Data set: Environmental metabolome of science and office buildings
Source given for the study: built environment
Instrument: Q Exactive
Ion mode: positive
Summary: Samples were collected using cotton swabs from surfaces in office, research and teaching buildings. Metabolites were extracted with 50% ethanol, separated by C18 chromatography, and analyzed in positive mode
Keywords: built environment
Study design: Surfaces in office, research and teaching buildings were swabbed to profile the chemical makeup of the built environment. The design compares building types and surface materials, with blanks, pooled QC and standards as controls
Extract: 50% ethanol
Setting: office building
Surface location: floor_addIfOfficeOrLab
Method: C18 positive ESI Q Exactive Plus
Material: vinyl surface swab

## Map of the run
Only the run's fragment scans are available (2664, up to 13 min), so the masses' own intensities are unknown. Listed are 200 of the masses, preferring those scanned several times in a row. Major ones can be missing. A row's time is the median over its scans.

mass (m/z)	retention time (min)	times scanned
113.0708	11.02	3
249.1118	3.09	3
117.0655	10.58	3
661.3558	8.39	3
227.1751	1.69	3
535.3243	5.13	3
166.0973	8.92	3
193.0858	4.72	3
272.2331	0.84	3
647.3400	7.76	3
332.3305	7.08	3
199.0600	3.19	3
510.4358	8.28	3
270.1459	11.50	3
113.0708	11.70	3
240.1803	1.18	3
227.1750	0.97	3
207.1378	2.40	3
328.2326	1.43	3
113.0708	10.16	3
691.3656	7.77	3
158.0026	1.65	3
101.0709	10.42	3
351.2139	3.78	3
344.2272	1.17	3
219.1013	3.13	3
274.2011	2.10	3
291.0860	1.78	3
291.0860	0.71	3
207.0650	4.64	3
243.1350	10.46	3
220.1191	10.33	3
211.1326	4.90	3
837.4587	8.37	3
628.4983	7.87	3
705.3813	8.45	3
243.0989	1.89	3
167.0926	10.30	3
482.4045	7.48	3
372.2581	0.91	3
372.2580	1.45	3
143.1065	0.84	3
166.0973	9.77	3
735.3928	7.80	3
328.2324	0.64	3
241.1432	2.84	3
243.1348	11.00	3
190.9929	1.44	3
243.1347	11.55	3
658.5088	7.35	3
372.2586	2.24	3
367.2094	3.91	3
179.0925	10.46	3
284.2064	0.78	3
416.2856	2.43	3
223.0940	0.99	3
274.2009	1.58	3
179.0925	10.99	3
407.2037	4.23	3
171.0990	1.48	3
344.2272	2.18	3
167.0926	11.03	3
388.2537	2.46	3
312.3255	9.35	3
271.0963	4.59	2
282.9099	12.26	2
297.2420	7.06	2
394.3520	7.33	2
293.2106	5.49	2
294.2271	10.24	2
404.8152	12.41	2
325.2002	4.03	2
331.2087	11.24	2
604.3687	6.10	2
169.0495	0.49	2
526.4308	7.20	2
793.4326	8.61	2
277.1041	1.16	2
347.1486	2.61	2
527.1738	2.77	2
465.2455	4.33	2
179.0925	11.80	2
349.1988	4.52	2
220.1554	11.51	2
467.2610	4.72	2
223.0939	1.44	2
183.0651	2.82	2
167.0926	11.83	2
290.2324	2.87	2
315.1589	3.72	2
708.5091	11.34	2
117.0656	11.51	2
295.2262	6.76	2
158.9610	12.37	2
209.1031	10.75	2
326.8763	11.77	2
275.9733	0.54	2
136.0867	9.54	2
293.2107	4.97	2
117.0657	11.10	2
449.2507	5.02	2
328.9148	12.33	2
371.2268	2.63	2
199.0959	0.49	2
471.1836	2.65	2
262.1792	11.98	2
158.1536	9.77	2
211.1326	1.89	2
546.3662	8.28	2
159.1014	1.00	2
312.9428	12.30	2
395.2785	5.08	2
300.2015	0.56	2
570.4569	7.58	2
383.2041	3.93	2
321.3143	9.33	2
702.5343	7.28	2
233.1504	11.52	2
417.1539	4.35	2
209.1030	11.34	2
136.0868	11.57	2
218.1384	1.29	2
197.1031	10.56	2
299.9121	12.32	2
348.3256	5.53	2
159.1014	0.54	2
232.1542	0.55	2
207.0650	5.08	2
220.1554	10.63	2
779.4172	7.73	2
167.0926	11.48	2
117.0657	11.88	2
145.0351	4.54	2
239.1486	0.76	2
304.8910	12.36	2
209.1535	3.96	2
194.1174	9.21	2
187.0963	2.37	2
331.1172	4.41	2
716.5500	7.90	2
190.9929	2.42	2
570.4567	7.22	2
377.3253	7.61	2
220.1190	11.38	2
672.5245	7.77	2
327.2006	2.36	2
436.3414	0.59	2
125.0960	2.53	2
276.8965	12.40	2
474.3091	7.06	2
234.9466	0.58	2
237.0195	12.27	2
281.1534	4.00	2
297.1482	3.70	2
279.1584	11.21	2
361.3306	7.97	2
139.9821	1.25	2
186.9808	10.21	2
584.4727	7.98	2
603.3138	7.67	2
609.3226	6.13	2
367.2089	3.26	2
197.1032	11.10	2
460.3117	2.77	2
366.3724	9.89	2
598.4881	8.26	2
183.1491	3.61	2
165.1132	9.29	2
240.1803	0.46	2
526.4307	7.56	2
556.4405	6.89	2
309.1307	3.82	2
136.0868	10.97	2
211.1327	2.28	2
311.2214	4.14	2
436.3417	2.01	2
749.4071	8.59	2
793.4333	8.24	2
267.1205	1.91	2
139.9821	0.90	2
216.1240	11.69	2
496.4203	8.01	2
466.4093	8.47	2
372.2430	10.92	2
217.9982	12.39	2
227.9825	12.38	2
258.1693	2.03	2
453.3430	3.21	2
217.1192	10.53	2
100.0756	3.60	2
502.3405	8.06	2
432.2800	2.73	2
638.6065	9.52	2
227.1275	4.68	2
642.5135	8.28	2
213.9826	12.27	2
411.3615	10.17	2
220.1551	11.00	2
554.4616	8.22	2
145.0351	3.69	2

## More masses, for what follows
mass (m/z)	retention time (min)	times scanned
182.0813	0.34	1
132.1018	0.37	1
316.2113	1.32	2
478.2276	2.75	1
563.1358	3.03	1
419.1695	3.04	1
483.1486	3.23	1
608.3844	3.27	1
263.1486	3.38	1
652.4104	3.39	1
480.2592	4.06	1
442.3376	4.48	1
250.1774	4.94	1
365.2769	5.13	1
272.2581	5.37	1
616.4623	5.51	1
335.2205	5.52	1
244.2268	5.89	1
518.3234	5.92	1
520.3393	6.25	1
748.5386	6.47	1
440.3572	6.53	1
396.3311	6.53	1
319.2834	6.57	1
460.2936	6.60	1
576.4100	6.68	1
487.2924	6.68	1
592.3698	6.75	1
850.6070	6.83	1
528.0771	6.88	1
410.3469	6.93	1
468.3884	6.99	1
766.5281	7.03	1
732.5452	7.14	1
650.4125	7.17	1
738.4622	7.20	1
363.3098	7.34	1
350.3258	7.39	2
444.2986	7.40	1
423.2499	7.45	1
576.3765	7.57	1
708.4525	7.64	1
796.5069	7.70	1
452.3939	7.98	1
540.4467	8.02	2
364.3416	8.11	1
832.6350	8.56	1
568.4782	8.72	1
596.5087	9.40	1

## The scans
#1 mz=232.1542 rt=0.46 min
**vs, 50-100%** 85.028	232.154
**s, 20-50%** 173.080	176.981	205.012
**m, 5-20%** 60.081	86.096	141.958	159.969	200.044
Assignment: acylcarnitine; CAR 4:0; C11H21NO4; [M+H]+. The spectrum gives chain length, not branching or attachment site.
Assigned peaks:
m/z 60.081 C3H10N+ (loss of C8H12O4)
m/z 85.028 C4H5O2+ (loss of C7H17NO2)
m/z 86.096 C5H12N+ (loss of C6H10O4)
m/z 173.080 C8H13O4+ (loss of C3H9N)
m/z 232.154 C11H22NO4+ (precursor)

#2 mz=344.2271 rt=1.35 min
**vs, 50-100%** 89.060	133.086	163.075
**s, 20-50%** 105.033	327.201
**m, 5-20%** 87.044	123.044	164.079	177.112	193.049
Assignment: Likely heptaethylene glycol, OCCOCCOCCOCCOCCOCCOCCO (C14H30O8, [M+NH4]+). (p = 0.87). Likely class: Organooxygen compounds.
Ranked candidates for C14H30O8 [M+NH4]+:
heptaethylene glycol, OCCOCCOCCOCCOCCOCCOCCO: 87%
other: 13%
Assigned peaks:
m/z 87.044 C4H7O2+
m/z 89.060 C4H9O2+ from *CCOCCO
m/z 105.033 C7H5O+
m/z 123.044 C7H7O2+
m/z 133.086 C6H13O3+ from *CCOCCOCCO
m/z 163.075 C10H11O2+
m/z 177.112 C8H17O4+ from *CCOCCOCCOCCO
m/z 327.201 C14H31O8+ (loss of NH3)

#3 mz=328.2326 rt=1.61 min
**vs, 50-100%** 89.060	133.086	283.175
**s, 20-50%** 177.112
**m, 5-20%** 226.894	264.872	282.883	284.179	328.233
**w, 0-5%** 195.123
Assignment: [M+NH4]+ of C14H30O7; best candidate, uncertain: CCOCCOCCOCCOCCOCCOCCO. (p = 0.62). Likely class: Organooxygen compounds.
Ranked candidates for C14H30O7 [M+NH4]+:
CCOCCOCCOCCOCCOCCOCCO: 62%
other: 38%
Assigned peaks:
m/z 89.060 C4H9O2+
m/z 133.086 C6H13O3+
m/z 177.112 C8H17O4+
m/z 195.123 C8H19O5+ (loss of C6H15NO2)
m/z 283.175 C12H27O7+ (loss of C2H7N)
m/z 328.233 C14H34NO7+ (precursor)

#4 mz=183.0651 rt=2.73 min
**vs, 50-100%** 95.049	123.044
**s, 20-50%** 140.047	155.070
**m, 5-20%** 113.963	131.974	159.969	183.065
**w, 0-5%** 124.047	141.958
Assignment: Syringaldehyde, C9H10O4, [M+H]+, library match (level 2). SMILES c1(C=O)cc(OC)c(O)c(OC)c1.
Assigned peaks:
m/z 95.049 C6H7O+ (loss of C3H4O3)
m/z 123.044 C7H7O2+ (loss of C2H4O2)
m/z 140.047 C7H8O3+•
m/z 155.070 C8H11O3+ (loss of CO)
m/z 183.065 C9H11O4+ (precursor)

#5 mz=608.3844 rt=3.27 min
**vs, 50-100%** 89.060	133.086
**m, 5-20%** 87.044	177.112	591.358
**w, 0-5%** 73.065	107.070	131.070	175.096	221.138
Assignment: C26H54O14, [M+NH4]+: HO-PEG13-OH or an isomer (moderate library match). OCCOCCOCCOCCOCCOCCOCCOCCOCCOCCOCCOCCOCCO.
Assigned peaks:
m/z 73.065 C4H9O+
m/z 87.044 C4H7O2+
m/z 89.060 C4H9O2+
m/z 133.086 C6H13O3+
m/z 177.112 C8H17O4+
m/z 221.138 C10H21O5+

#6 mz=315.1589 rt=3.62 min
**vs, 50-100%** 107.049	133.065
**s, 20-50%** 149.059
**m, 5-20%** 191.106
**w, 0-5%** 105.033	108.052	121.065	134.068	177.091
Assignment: [M+H]+ of C19H22O4. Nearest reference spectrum Platyphyllonol, O=C(CCc1ccc(O)cc1)CC(O)CCc1ccc(O)cc1; the fit is partial, so an isomer is as likely. Belongs to Diarylheptanoids.
Assigned peaks:
m/z 107.049 C7H7O+
m/z 121.065 C8H9O+ (loss of C11H14O3)
m/z 133.065 C9H9O+ (loss of C10H14O3)

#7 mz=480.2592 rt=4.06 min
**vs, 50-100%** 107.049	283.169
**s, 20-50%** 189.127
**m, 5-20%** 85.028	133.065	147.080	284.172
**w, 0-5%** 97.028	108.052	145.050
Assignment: Neutral formula C25H34O8 ([M+NH4]+); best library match 2-[1,7-bis(4-hydroxyphenyl)heptan-3-yloxy]-6-(hydroxymethyl)oxane-3,4,5-triol, SMILES OCC1OC(OC(CCCCc2ccc(O)cc2)CCc2ccc(O)cc2)C(O)C(O)C1O. Isomers are not excluded.
Assigned peaks:
m/z 85.028 C4H5O2+
m/z 97.028 C5H5O2+
m/z 107.049 C7H7O+
m/z 133.065 C9H9O+
m/z 145.050 C6H9O4+
m/z 147.080 C10H11O+
m/z 189.127 C13H17O+
m/z 283.169 C19H23O2+ (loss of C6H15NO6)

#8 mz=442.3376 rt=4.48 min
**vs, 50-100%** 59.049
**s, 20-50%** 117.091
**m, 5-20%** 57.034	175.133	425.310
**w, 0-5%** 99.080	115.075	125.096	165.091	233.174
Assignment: Likely PPG (7), CC(O)COC(C)COC(C)COC(C)COC(C)COC(C)COC(C)CO (C21H44O8, [M+NH4]+). (p = 0.85).
Ranked candidates for C21H44O8 [M+NH4]+:
PPG (7), CC(O)COC(C)COC(C)COC(C)COC(C)COC(C)COC(C)CO: 85%
CC(O)COCC(C)OCC(C)OCC(C)OCC(C)OCC(C)OCC(C)O: 3%
other: 12%
Assigned peaks:
m/z 57.034 C3H5O+
m/z 59.049 C3H7O+
m/z 117.091 C6H13O2+
m/z 175.133 C9H19O3+
m/z 233.174 C12H25O4+
m/z 425.310 C21H45O8+ (loss of NH3)

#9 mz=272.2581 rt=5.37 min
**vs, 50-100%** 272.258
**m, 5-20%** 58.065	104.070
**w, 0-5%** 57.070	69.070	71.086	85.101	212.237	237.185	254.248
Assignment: [M+H]+ of C16H33NO2; probably 2-(Dodecyldimethylammonio)acetate, CCCCCCCCCCCC[N+](C)(C)CC(=O)[O-] or a near isomer. (p = 0.81). Likely class: Carboxylic acids and derivatives.
Assigned peaks:
m/z 57.070 C4H9+
m/z 58.065 C3H8N+
m/z 69.070 C5H9+
m/z 71.086 C5H11+
m/z 85.101 C6H13+ (loss of C10H21NO2)
m/z 104.070 C4H10NO2+ (loss of C12H24)
m/z 212.237 C14H30N+ (loss of C2H4O2)
m/z 254.248 C16H32NO+ (loss of H2O)
m/z 272.258 C16H34NO2+ (precursor)

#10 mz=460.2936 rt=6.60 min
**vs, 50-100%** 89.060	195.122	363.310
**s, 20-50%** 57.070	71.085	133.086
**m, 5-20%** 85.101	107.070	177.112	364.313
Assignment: [M+NH4]+ of C20H42O8S; a weak lead is CCCCCCCCCCCCOCCOCCOCCOCCOS(=O)(=O)O or something close to it. (p = 0.56). Likely class: Organic sulfuric acids and derivatives.
Assigned peaks:
m/z 57.070 C4H9+
m/z 71.085 C5H11+
m/z 85.101 C6H13+
m/z 89.060 C4H9O2+
m/z 107.070 C4H11O3+
m/z 133.086 C6H13O3+
m/z 177.112 C8H17O4+
m/z 195.122 C8H19O5+
m/z 363.310 C20H43O5+ (loss of H3NO3S)

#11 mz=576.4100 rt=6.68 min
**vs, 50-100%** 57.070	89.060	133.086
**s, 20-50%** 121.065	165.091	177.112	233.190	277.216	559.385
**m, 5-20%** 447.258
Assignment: [M+NH4]+ of C30H54O9; best candidate, uncertain: Anapoe-X-114, CC(C)(C)CC(C)(C)c1ccc(OCCOCCOCCOCCOCCOCCOCCOCCO)cc1. (p = 0.53).
Ranked candidates for C30H54O9 [M+NH4]+:
Anapoe-X-114, CC(C)(C)CC(C)(C)c1ccc(OCCOCCOCCOCCOCCOCCOCCOCCO)cc1: 53%
CCCCCCCCc1ccc(OCCOCCOCCOCCOCCOCCOCCOCCO)cc1: 11%
other: 36%
Assigned peaks:
m/z 57.070 C4H9+
m/z 89.060 C4H9O2+
m/z 121.065 C8H9O+
m/z 133.086 C6H13O3+
m/z 165.091 C10H13O2+
m/z 177.112 C8H17O4+
m/z 233.190 C16H25O+
m/z 277.216 C18H29O2+
m/z 447.258 C22H39O9+ (loss of C8H19N)
m/z 559.385 C30H55O9+ (loss of NH3)

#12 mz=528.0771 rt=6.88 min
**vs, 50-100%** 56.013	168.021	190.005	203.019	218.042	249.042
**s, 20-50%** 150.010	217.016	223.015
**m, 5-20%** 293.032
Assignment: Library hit: Indoxacarb; C22H17ClF3N3O7; [M+H]+; COC(=O)N(C(=O)N1COC2(C(=O)OC)Cc3cc(Cl)ccc3C2=N1)c1ccc(OC(F)(F)F)cc1. Stereochemistry is not determined.
Assigned peaks:
m/z 56.013 C2H2NO+
m/z 249.042 C12H10ClN2O2+

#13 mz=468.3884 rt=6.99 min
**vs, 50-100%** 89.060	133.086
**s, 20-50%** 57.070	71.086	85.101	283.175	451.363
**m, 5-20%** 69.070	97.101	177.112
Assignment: [M+NH4]+ of C24H50O7; a weak lead is Hexaethylene glycol monododecyl ether, CCCCCCCCCCCCOCCOCCOCCOCCOCCOCCO or something close to it. (p = 0.56). Likely class: Organooxygen compounds.
Assigned peaks:
m/z 57.070 C4H9+
m/z 69.070 C5H9+
m/z 71.086 C5H11+
m/z 85.101 C6H13+
m/z 97.101 C7H13+
m/z 283.175 C12H27O7+ (loss of C12H27N)
m/z 451.363 C24H51O7+ (loss of NH3)

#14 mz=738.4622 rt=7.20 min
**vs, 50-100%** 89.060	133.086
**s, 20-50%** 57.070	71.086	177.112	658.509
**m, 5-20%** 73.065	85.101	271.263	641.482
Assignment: [M+NH4]+ of C33H68O14S; a weak lead is CCCCCCCCCCCCCOCCOCCOCCOCCOCCOCCOCCOCCOCCOCCOS(=O)(=O)O or something close to it. (p = 0.50).
Ranked candidates for C33H68O14S [M+NH4]+:
CCCCCCCCCCCCCOCCOCCOCCOCCOCCOCCOCCOCCOCCOCCOS(=O)(=O)O: 34%
other: 66%
Assigned peaks:
m/z 57.070 C4H9+
m/z 71.086 C5H11+
m/z 73.065 C4H9O+
m/z 85.101 C6H13+
m/z 89.060 C4H9O2+
m/z 133.086 C6H13O3+
m/z 177.112 C8H17O4+
m/z 271.263 C17H35O2+
m/z 641.482 C33H69O11+ (loss of H3NO3S)

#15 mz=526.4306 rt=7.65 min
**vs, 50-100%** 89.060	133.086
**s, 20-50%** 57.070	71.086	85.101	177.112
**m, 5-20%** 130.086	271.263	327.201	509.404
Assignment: [M+NH4]+ of C27H56O8; a weak lead is CCCCCCCCCCCCCOCCOCCOCCOCCOCCOCCOCCO or something close to it. (p = 0.68). Likely class: Organooxygen compounds.
Assigned peaks:
m/z 57.070 C4H9+
m/z 71.086 C5H11+
m/z 85.101 C6H13+
m/z 271.263 C17H35O2+
m/z 327.201 C14H31O8+ (loss of C13H29N)
m/z 509.404 C27H57O8+ (loss of NH3)

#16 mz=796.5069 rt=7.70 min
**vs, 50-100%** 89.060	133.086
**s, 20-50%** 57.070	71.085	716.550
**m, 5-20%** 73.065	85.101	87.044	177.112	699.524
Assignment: [M+NH4]+ of C36H74O15S; a weak lead is CCCCCCCCCCCCCCOCCOCCOCCOCCOCCOCCOCCOCCOCCOCCOCCOS(=O)(=O)O or something close to it. (p = 0.55).
Assigned peaks:
m/z 57.070 C4H9+
m/z 71.085 C5H11+
m/z 73.065 C4H9O+
m/z 85.101 C6H13+
m/z 87.044 C4H7O2+
m/z 89.060 C4H9O2+
m/z 133.086 C6H13O3+
m/z 177.112 C8H17O4+
m/z 699.524 C36H75O12+ (loss of H3NO3S)

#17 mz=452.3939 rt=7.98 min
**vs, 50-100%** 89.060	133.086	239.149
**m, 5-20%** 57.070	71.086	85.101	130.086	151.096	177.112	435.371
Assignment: [M+NH4]+ of C24H50O6; probably CCCCCCCCCCCCCCOCCOCCOCCOCCOCCO or a near isomer. (p = 0.74). Likely class: Organooxygen compounds.
Assigned peaks:
m/z 57.070 C4H9+
m/z 71.086 C5H11+
m/z 85.101 C6H13+
m/z 151.096 C6H15O4+
m/z 239.149 C10H23O6+

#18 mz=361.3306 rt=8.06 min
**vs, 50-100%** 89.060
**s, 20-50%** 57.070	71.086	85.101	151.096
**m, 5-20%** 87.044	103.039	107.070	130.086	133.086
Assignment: [M+H]+ of C21H44O4; a weak lead is 2-[2-(2-pentadecoxyethoxy)ethoxy]ethanol, CCCCCCCCCCCCCCCOCCOCCOCCO or something close to it. (p = 0.67).
Assigned peaks:
m/z 57.070 C4H9+
m/z 71.086 C5H11+
m/z 85.101 C6H13+
m/z 87.044 C4H7O2+
m/z 103.039 C4H7O3+
m/z 107.070 C4H11O3+
m/z 151.096 C6H15O4+

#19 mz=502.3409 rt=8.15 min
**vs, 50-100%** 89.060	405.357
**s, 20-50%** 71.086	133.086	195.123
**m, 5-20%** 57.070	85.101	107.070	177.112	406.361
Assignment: [M+NH4]+ of C23H48O8S; a weak lead is CCCCCCCCCCCCCCCOCCOCCOCCOCCOS(=O)(=O)O or something close to it. (p = 0.64). Likely class: Organic sulfuric acids and derivatives.
Assigned peaks:
m/z 57.070 C4H9+
m/z 71.086 C5H11+
m/z 85.101 C6H13+
m/z 89.060 C4H9O2+
m/z 107.070 C4H11O3+
m/z 133.086 C6H13O3+
m/z 177.112 C8H17O4+
m/z 195.123 C8H19O5+
m/z 405.357 C23H49O5+ (loss of H3NO3S)

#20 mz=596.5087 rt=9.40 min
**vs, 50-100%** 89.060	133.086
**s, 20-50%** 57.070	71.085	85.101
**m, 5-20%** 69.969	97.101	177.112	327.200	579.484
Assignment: [M+NH4]+ of C32H66O8; a weak lead is CCCCCCCCCCCCCCCCCCOCCOCCOCCOCCOCCOCCOCCO or something close to it. (p = 0.51).
Assigned peaks:
m/z 57.070 C4H9+
m/z 71.085 C5H11+
m/z 85.101 C6H13+
m/z 97.101 C7H13+
m/z 327.200 C14H31O8+
m/z 579.484 C32H67O8+ (loss of NH3)

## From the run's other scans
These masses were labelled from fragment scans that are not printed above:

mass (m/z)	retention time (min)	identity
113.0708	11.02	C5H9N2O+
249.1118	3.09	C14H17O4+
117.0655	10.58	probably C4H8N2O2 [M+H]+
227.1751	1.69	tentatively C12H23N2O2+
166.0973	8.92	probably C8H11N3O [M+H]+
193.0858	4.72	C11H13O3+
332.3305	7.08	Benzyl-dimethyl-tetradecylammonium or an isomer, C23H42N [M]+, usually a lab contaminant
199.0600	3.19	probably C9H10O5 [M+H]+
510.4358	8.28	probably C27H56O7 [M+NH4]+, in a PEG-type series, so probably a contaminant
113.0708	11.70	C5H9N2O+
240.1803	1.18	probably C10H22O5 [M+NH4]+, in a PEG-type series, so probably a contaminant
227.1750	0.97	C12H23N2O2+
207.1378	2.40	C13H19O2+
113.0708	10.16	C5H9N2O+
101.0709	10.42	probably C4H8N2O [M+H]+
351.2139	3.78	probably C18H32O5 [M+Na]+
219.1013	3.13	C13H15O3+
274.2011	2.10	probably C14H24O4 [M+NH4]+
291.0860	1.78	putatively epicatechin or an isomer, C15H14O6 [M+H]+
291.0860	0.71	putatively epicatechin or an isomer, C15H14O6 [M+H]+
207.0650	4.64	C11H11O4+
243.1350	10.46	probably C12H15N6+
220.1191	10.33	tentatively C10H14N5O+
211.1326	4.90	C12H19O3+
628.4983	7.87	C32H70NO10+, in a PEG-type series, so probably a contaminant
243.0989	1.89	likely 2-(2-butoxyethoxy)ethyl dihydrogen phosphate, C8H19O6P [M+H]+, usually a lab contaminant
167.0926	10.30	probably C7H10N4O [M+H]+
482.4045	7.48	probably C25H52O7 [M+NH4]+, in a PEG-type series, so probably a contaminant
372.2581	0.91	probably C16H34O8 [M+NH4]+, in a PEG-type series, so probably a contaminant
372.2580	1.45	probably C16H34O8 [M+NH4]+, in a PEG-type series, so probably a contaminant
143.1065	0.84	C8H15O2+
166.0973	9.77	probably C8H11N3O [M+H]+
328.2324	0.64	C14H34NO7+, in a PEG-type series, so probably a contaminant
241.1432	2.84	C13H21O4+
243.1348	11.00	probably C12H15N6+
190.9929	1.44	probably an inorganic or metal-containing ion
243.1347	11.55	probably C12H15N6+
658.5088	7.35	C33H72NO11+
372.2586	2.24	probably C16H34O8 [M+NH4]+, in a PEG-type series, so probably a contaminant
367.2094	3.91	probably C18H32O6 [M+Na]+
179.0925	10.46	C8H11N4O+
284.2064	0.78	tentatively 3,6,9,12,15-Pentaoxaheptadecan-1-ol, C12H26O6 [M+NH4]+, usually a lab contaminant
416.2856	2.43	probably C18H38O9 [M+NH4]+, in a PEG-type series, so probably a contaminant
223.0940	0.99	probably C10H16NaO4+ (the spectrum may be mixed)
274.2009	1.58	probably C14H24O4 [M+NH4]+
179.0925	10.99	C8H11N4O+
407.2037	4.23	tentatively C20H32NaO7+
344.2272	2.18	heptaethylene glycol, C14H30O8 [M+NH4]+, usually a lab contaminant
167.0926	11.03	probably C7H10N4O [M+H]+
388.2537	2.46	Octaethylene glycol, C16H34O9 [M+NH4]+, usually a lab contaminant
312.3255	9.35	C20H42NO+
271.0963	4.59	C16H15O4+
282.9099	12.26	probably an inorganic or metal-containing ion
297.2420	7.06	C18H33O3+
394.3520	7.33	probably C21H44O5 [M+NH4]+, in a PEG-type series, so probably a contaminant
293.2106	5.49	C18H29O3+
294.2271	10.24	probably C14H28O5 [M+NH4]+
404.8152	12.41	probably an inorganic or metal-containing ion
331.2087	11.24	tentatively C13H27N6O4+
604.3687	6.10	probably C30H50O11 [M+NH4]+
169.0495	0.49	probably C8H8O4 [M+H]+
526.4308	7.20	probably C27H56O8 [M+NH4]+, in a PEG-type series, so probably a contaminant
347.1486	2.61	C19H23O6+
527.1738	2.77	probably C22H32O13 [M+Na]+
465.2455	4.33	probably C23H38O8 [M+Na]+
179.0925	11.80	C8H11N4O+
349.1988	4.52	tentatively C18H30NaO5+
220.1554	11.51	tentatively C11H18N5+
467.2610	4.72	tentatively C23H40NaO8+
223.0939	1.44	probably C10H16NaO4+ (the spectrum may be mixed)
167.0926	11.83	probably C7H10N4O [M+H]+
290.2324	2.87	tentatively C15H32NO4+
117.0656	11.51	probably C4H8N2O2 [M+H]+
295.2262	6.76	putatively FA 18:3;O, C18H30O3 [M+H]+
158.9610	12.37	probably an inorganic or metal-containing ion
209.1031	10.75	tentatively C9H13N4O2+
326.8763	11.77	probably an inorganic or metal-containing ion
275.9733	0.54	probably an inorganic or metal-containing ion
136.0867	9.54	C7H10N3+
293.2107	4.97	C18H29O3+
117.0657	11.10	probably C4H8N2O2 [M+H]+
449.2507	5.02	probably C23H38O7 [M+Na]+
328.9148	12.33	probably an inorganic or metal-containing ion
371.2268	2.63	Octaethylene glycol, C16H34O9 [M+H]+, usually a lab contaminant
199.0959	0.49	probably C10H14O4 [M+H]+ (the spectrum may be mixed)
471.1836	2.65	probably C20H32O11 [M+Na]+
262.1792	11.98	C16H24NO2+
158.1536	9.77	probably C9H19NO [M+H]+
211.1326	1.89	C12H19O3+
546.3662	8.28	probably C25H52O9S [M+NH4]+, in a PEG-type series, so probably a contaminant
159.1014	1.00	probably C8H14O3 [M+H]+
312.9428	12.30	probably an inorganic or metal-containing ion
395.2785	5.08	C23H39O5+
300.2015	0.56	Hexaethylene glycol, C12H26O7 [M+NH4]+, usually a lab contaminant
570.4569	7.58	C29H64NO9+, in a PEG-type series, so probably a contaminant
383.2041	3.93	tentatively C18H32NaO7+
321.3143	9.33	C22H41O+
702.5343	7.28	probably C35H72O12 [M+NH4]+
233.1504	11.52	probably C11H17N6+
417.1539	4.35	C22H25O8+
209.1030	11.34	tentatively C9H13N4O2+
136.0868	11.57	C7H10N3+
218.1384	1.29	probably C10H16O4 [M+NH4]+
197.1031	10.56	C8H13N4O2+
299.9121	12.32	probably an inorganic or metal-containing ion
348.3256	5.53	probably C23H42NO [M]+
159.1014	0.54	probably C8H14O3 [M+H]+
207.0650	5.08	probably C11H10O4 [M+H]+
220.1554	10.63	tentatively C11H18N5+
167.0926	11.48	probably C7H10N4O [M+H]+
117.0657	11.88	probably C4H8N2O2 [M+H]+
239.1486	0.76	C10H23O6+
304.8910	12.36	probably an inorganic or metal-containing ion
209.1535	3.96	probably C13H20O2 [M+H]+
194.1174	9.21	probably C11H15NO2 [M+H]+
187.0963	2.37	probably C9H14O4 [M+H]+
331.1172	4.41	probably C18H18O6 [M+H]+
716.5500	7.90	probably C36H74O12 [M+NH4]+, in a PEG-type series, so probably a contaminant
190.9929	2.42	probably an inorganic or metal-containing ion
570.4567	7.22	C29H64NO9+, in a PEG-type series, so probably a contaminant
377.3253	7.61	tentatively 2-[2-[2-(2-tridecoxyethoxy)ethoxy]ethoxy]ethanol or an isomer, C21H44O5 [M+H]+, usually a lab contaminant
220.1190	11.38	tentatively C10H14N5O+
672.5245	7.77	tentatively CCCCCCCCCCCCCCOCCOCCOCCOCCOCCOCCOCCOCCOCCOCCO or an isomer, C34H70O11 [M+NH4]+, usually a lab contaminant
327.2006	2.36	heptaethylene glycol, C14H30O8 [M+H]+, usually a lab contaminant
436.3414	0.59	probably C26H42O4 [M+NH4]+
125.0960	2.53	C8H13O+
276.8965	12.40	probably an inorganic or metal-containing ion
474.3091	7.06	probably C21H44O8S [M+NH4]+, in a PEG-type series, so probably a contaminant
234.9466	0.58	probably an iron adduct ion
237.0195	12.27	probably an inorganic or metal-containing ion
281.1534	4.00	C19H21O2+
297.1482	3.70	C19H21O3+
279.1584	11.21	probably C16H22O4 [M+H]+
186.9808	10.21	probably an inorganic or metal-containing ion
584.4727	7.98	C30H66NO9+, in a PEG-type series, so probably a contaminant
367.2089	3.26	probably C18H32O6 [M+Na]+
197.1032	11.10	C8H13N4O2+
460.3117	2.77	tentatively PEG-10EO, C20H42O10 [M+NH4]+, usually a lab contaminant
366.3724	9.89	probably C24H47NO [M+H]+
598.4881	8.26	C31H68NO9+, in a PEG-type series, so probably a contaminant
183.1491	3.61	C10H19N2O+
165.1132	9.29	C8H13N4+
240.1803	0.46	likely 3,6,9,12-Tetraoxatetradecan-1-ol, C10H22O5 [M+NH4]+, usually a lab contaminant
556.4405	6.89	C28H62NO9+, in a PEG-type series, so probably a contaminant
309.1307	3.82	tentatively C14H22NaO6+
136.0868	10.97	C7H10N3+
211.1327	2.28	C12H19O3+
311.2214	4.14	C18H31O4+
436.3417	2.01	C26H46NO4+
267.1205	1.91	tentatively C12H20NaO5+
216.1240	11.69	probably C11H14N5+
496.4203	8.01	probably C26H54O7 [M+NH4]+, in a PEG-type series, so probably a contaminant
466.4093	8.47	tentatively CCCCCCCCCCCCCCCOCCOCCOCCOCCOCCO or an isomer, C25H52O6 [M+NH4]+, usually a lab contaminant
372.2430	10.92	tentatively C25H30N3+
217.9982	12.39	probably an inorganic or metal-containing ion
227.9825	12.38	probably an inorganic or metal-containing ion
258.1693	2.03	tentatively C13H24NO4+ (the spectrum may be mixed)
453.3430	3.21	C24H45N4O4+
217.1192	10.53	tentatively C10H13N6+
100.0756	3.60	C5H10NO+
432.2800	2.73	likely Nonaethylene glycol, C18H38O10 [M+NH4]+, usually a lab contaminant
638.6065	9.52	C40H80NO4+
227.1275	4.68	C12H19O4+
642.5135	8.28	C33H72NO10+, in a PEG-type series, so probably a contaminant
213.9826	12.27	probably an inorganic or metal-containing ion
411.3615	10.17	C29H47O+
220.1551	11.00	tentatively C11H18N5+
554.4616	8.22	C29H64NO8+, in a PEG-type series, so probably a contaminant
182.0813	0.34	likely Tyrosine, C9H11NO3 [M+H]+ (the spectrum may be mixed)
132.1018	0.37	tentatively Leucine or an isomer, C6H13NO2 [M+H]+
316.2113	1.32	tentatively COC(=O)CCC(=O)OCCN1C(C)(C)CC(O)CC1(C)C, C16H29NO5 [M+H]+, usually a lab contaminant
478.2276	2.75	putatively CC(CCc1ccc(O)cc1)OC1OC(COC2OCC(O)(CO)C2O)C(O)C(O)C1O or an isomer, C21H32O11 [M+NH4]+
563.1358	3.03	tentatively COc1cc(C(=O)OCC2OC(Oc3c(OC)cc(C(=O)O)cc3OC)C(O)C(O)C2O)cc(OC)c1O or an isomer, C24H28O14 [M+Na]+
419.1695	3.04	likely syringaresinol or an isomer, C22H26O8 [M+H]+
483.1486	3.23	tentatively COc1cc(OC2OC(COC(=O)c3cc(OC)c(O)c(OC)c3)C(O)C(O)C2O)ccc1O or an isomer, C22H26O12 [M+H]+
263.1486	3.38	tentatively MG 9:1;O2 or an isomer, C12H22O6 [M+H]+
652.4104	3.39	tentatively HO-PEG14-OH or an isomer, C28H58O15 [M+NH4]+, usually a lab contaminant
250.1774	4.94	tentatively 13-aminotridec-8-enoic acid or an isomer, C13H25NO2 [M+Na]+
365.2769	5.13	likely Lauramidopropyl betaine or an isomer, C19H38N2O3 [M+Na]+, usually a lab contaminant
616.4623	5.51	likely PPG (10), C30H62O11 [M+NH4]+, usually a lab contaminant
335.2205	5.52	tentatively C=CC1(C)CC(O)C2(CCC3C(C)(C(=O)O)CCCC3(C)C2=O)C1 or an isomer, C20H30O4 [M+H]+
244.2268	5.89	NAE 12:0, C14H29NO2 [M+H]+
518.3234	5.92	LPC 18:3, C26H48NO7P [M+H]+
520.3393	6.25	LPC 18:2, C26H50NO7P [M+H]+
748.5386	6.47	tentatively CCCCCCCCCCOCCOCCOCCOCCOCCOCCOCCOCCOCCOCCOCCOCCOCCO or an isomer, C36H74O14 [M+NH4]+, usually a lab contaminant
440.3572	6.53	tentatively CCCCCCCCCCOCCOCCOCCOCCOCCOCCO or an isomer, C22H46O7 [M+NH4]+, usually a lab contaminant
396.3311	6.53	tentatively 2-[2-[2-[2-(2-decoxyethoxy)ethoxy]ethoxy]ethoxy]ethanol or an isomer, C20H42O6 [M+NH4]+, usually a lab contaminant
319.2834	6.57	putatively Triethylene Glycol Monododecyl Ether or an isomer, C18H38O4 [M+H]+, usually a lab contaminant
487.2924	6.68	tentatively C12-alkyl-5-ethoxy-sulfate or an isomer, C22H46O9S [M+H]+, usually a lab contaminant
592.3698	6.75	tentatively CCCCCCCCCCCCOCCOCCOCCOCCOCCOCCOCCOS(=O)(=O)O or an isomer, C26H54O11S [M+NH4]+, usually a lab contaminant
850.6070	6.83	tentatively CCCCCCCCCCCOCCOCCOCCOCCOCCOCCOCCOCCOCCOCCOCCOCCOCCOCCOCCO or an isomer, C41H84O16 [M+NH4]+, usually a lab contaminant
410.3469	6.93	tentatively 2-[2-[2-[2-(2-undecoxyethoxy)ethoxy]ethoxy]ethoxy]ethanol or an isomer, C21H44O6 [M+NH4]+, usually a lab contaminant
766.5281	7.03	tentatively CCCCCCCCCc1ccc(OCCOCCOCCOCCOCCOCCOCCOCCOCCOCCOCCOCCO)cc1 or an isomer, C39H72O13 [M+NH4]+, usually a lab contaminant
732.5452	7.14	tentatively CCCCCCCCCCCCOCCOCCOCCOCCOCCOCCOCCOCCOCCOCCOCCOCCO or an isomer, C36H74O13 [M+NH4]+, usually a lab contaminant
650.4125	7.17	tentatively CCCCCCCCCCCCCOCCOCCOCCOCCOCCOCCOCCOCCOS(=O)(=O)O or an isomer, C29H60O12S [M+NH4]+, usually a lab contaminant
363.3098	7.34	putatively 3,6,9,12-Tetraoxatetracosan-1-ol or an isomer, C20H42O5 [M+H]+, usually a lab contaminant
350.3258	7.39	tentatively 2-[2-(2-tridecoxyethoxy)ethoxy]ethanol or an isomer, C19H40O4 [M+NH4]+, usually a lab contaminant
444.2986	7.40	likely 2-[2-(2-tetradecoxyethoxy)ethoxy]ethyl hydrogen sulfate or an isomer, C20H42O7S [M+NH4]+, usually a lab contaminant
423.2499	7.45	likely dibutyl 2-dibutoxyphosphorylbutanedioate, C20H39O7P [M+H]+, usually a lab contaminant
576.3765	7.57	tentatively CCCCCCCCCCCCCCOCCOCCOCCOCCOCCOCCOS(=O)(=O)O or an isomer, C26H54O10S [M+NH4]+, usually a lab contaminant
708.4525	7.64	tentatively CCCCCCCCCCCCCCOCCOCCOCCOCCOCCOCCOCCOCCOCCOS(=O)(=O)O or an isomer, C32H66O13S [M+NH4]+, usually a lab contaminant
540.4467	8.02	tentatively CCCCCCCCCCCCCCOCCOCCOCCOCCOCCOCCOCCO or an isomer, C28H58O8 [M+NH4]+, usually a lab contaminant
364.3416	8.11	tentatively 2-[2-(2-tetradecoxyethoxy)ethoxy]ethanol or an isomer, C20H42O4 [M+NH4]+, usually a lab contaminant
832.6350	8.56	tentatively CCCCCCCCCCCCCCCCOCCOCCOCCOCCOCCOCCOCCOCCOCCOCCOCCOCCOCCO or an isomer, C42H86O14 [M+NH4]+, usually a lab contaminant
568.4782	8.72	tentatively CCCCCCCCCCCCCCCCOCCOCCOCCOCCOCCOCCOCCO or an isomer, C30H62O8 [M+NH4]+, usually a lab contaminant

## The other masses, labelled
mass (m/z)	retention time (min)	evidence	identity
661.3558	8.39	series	likely a PEG-type polymer or detergent, in a series 44.026 Da apart in neutral mass
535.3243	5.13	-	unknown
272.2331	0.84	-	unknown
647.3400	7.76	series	likely a PEG-type polymer or detergent, in a series 44.026 Da apart in neutral mass
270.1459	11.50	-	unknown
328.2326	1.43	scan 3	tentatively CCOCCOCCOCCOCCOCCOCCO, C14H30O7 [M+NH4]+, usually a lab contaminant
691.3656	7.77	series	likely a PEG-type polymer or detergent, in a series 44.026 Da apart in neutral mass
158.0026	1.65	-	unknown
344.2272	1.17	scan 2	likely heptaethylene glycol, C14H30O8 [M+NH4]+, usually a lab contaminant
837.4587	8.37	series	likely a PEG-type polymer or detergent, in a series 44.026 Da apart in neutral mass
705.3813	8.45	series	likely a PEG-type polymer or detergent, in a series 44.026 Da apart in neutral mass
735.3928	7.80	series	likely a PEG-type polymer or detergent, in a series 44.026 Da apart in neutral mass
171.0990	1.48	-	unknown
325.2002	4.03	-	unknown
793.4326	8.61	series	likely a PEG-type polymer or detergent, in a series 44.026 Da apart in neutral mass
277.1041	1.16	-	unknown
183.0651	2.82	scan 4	putatively Syringaldehyde, C9H10O4 [M+H]+
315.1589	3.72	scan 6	tentatively Platyphyllonol or an isomer, C19H22O4 [M+H]+
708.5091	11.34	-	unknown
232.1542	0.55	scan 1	CAR 4:0, C11H21NO4 [M+H]+
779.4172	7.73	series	likely a PEG-type polymer or detergent, in a series 44.026 Da apart in neutral mass
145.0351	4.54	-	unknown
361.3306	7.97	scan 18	tentatively 2-[2-(2-pentadecoxyethoxy)ethoxy]ethanol or an isomer, C21H44O4 [M+H]+, usually a lab contaminant
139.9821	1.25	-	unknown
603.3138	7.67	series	likely a PEG-type polymer or detergent, in a series 44.026 Da apart in neutral mass
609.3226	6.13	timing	probably [M+Na]+ of the molecule that gives 604.3687 (C30H50O11)
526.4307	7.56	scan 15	tentatively CCCCCCCCCCCCCOCCOCCOCCOCCOCCOCCOCCO or an isomer, C27H56O8 [M+NH4]+, usually a lab contaminant
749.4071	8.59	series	likely a PEG-type polymer or detergent, in a series 44.026 Da apart in neutral mass
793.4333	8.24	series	likely a PEG-type polymer or detergent, in a series 44.026 Da apart in neutral mass
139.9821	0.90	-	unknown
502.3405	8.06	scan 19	tentatively CCCCCCCCCCCCCCCOCCOCCOCCOCCOS(=O)(=O)O or an isomer, C23H48O8S [M+NH4]+, usually a lab contaminant
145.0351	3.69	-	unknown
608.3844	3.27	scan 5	tentatively HO-PEG13-OH or an isomer, C26H54O14 [M+NH4]+, usually a lab contaminant
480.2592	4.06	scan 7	putatively 2-[1,7-bis(4-hydroxyphenyl)heptan-3-yloxy]-6-(hydroxymethyl)oxane-3,4,5-triol or an isomer, C25H34O8 [M+NH4]+
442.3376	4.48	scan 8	likely PPG (7), C21H44O8 [M+NH4]+, usually a lab contaminant
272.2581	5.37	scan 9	likely 2-(Dodecyldimethylammonio)acetate or an isomer, C16H33NO2 [M+H]+, usually a lab contaminant
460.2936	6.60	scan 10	tentatively CCCCCCCCCCCCOCCOCCOCCOCCOS(=O)(=O)O or an isomer, C20H42O8S [M+NH4]+, usually a lab contaminant
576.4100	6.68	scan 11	tentatively Anapoe-X-114, C30H54O9 [M+NH4]+, usually a lab contaminant
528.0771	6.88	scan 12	putatively Indoxacarb, C22H17ClF3N3O7 [M+H]+
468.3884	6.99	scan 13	tentatively Hexaethylene glycol monododecyl ether or an isomer, C24H50O7 [M+NH4]+, usually a lab contaminant
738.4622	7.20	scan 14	tentatively CCCCCCCCCCCCCOCCOCCOCCOCCOCCOCCOCCOCCOCCOCCOS(=O)(=O)O or an isomer, C33H68O14S [M+NH4]+, usually a lab contaminant
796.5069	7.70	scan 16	tentatively CCCCCCCCCCCCCCOCCOCCOCCOCCOCCOCCOCCOCCOCCOCCOCCOS(=O)(=O)O or an isomer, C36H74O15S [M+NH4]+, usually a lab contaminant
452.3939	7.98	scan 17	likely CCCCCCCCCCCCCCOCCOCCOCCOCCOCCO or an isomer, C24H50O6 [M+NH4]+, usually a lab contaminant
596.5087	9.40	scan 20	tentatively CCCCCCCCCCCCCCCCCCOCCOCCOCCOCCOCCOCCOCCO or an isomer, C32H66O8 [M+NH4]+, usually a lab contaminant

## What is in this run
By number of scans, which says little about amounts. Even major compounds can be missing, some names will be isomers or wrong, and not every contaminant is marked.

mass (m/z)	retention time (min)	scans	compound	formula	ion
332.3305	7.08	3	Benzyl-dimethyl-tetradecylammonium or an isomer, usually a lab contaminant	C23H42N	[M]+
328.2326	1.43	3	tentatively CCOCCOCCOCCOCCOCCOCCO, usually a lab contaminant	C14H30O7	[M+NH4]+
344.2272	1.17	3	likely heptaethylene glycol, usually a lab contaminant	C14H30O8	[M+NH4]+
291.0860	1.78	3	putatively epicatechin or an isomer	C15H14O6	[M+H]+
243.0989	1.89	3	likely 2-(2-butoxyethoxy)ethyl dihydrogen phosphate, usually a lab contaminant	C8H19O6P	[M+H]+
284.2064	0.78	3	tentatively 3,6,9,12,15-Pentaoxaheptadecan-1-ol, usually a lab contaminant	C12H26O6	[M+NH4]+
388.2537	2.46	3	Octaethylene glycol, usually a lab contaminant	C16H34O9	[M+NH4]+
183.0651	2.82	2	putatively Syringaldehyde	C9H10O4	[M+H]+
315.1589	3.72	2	tentatively Platyphyllonol or an isomer	C19H22O4	[M+H]+
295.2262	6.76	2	putatively FA 18:3;O	C18H30O3	[M+H]+
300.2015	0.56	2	Hexaethylene glycol, usually a lab contaminant	C12H26O7	[M+NH4]+
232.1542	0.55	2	CAR 4:0	C11H21NO4	[M+H]+
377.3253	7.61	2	tentatively 2-[2-[2-(2-tridecoxyethoxy)ethoxy]ethoxy]ethanol or an isomer, usually a lab contaminant	C21H44O5	[M+H]+
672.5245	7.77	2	tentatively CCCCCCCCCCCCCCOCCOCCOCCOCCOCCOCCOCCOCCOCCOCCO or an isomer, usually a lab contaminant	C34H70O11	[M+NH4]+
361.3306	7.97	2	tentatively 2-[2-(2-pentadecoxyethoxy)ethoxy]ethanol or an isomer, usually a lab contaminant	C21H44O4	[M+H]+
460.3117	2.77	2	tentatively PEG-10EO, usually a lab contaminant	C20H42O10	[M+NH4]+
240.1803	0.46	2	likely 3,6,9,12-Tetraoxatetradecan-1-ol, usually a lab contaminant	C10H22O5	[M+NH4]+
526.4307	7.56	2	tentatively CCCCCCCCCCCCCOCCOCCOCCOCCOCCOCCOCCO or an isomer, usually a lab contaminant	C27H56O8	[M+NH4]+
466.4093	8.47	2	tentatively CCCCCCCCCCCCCCCOCCOCCOCCOCCOCCO or an isomer, usually a lab contaminant	C25H52O6	[M+NH4]+
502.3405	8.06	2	tentatively CCCCCCCCCCCCCCCOCCOCCOCCOCCOS(=O)(=O)O or an isomer, usually a lab contaminant	C23H48O8S	[M+NH4]+
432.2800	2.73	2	likely Nonaethylene glycol, usually a lab contaminant	C18H38O10	[M+NH4]+
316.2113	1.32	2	tentatively COC(=O)CCC(=O)OCCN1C(C)(C)CC(O)CC1(C)C, usually a lab contaminant	C16H29NO5	[M+H]+
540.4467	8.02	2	tentatively CCCCCCCCCCCCCCOCCOCCOCCOCCOCCOCCOCCO or an isomer, usually a lab contaminant	C28H58O8	[M+NH4]+
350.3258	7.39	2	tentatively 2-[2-(2-tridecoxyethoxy)ethoxy]ethanol or an isomer, usually a lab contaminant	C19H40O4	[M+NH4]+
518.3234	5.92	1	LPC 18:3	C26H48NO7P	[M+H]+
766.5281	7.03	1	tentatively CCCCCCCCCc1ccc(OCCOCCOCCOCCOCCOCCOCCOCCOCCOCCOCCOCCO)cc1 or an isomer, usually a lab contaminant	C39H72O13	[M+NH4]+
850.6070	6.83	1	tentatively CCCCCCCCCCCOCCOCCOCCOCCOCCOCCOCCOCCOCCOCCOCCOCCOCCOCCOCCO or an isomer, usually a lab contaminant	C41H84O16	[M+NH4]+
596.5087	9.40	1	tentatively CCCCCCCCCCCCCCCCCCOCCOCCOCCOCCOCCOCCOCCO or an isomer, usually a lab contaminant	C32H66O8	[M+NH4]+
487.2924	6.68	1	tentatively C12-alkyl-5-ethoxy-sulfate or an isomer, usually a lab contaminant	C22H46O9S	[M+H]+
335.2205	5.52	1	tentatively C=CC1(C)CC(O)C2(CCC3C(C)(C(=O)O)CCCC3(C)C2=O)C1 or an isomer	C20H30O4	[M+H]+
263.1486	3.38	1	tentatively MG 9:1;O2 or an isomer	C12H22O6	[M+H]+
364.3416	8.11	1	tentatively 2-[2-(2-tetradecoxyethoxy)ethoxy]ethanol or an isomer, usually a lab contaminant	C20H42O4	[M+NH4]+
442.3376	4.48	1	likely PPG (7), usually a lab contaminant	C21H44O8	[M+NH4]+
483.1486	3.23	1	tentatively COc1cc(OC2OC(COC(=O)c3cc(OC)c(O)c(OC)c3)C(O)C(O)C2O)ccc1O or an isomer	C22H26O12	[M+H]+
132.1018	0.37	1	tentatively Leucine or an isomer	C6H13NO2	[M+H]+
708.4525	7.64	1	tentatively CCCCCCCCCCCCCCOCCOCCOCCOCCOCCOCCOCCOCCOCCOS(=O)(=O)O or an isomer, usually a lab contaminant	C32H66O13S	[M+NH4]+
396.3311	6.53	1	tentatively 2-[2-[2-[2-(2-decoxyethoxy)ethoxy]ethoxy]ethoxy]ethanol or an isomer, usually a lab contaminant	C20H42O6	[M+NH4]+
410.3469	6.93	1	tentatively 2-[2-[2-[2-(2-undecoxyethoxy)ethoxy]ethoxy]ethoxy]ethanol or an isomer, usually a lab contaminant	C21H44O6	[M+NH4]+
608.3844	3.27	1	tentatively HO-PEG13-OH or an isomer, usually a lab contaminant	C26H54O14	[M+NH4]+
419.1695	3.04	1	likely syringaresinol or an isomer	C22H26O8	[M+H]+
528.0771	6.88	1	putatively Indoxacarb	C22H17ClF3N3O7	[M+H]+
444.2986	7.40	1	likely 2-[2-(2-tetradecoxyethoxy)ethoxy]ethyl hydrogen sulfate or an isomer, usually a lab contaminant	C20H42O7S	[M+NH4]+
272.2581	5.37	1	likely 2-(Dodecyldimethylammonio)acetate or an isomer, usually a lab contaminant	C16H33NO2	[M+H]+
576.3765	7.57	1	tentatively CCCCCCCCCCCCCCOCCOCCOCCOCCOCCOCCOS(=O)(=O)O or an isomer, usually a lab contaminant	C26H54O10S	[M+NH4]+
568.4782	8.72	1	tentatively CCCCCCCCCCCCCCCCOCCOCCOCCOCCOCCOCCOCCO or an isomer, usually a lab contaminant	C30H62O8	[M+NH4]+
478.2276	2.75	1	putatively CC(CCc1ccc(O)cc1)OC1OC(COC2OCC(O)(CO)C2O)C(O)C(O)C1O or an isomer	C21H32O11	[M+NH4]+
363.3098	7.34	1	putatively 3,6,9,12-Tetraoxatetracosan-1-ol or an isomer, usually a lab contaminant	C20H42O5	[M+H]+
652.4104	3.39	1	tentatively HO-PEG14-OH or an isomer, usually a lab contaminant	C28H58O15	[M+NH4]+
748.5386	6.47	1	tentatively CCCCCCCCCCOCCOCCOCCOCCOCCOCCOCCOCCOCCOCCOCCOCCOCCO or an isomer, usually a lab contaminant	C36H74O14	[M+NH4]+
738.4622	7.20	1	tentatively CCCCCCCCCCCCCOCCOCCOCCOCCOCCOCCOCCOCCOCCOCCOS(=O)(=O)O or an isomer, usually a lab contaminant	C33H68O14S	[M+NH4]+
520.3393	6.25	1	LPC 18:2	C26H50NO7P	[M+H]+
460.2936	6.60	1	tentatively CCCCCCCCCCCCOCCOCCOCCOCCOS(=O)(=O)O or an isomer, usually a lab contaminant	C20H42O8S	[M+NH4]+
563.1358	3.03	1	tentatively COc1cc(C(=O)OCC2OC(Oc3c(OC)cc(C(=O)O)cc3OC)C(O)C(O)C2O)cc(OC)c1O or an isomer	C24H28O14	[M+Na]+
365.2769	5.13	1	likely Lauramidopropyl betaine or an isomer, usually a lab contaminant	C19H38N2O3	[M+Na]+
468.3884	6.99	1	tentatively Hexaethylene glycol monododecyl ether or an isomer, usually a lab contaminant	C24H50O7	[M+NH4]+
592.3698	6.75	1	tentatively CCCCCCCCCCCCOCCOCCOCCOCCOCCOCCOCCOS(=O)(=O)O or an isomer, usually a lab contaminant	C26H54O11S	[M+NH4]+
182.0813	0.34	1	likely Tyrosine (the spectrum may be mixed)	C9H11NO3	[M+H]+
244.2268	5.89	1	NAE 12:0	C14H29NO2	[M+H]+
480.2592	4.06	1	putatively 2-[1,7-bis(4-hydroxyphenyl)heptan-3-yloxy]-6-(hydroxymethyl)oxane-3,4,5-triol or an isomer	C25H34O8	[M+NH4]+
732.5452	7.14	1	tentatively CCCCCCCCCCCCOCCOCCOCCOCCOCCOCCOCCOCCOCCOCCOCCOCCO or an isomer, usually a lab contaminant	C36H74O13	[M+NH4]+
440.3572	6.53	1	tentatively CCCCCCCCCCOCCOCCOCCOCCOCCOCCO or an isomer, usually a lab contaminant	C22H46O7	[M+NH4]+
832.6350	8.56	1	tentatively CCCCCCCCCCCCCCCCOCCOCCOCCOCCOCCOCCOCCOCCOCCOCCOCCOCCOCCO or an isomer, usually a lab contaminant	C42H86O14	[M+NH4]+
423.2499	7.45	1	likely dibutyl 2-dibutoxyphosphorylbutanedioate, usually a lab contaminant	C20H39O7P	[M+H]+
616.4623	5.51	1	likely PPG (10), usually a lab contaminant	C30H62O11	[M+NH4]+
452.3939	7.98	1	likely CCCCCCCCCCCCCCOCCOCCOCCOCCOCCO or an isomer, usually a lab contaminant	C24H50O6	[M+NH4]+
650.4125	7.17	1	tentatively CCCCCCCCCCCCCOCCOCCOCCOCCOCCOCCOCCOCCOS(=O)(=O)O or an isomer, usually a lab contaminant	C29H60O12S	[M+NH4]+
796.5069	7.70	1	tentatively CCCCCCCCCCCCCCOCCOCCOCCOCCOCCOCCOCCOCCOCCOCCOCCOS(=O)(=O)O or an isomer, usually a lab contaminant	C36H74O15S	[M+NH4]+
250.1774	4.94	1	tentatively 13-aminotridec-8-enoic acid or an isomer	C13H25NO2	[M+Na]+
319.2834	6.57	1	putatively Triethylene Glycol Monododecyl Ether or an isomer, usually a lab contaminant	C18H38O4	[M+H]+
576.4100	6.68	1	tentatively Anapoe-X-114, usually a lab contaminant	C30H54O9	[M+NH4]+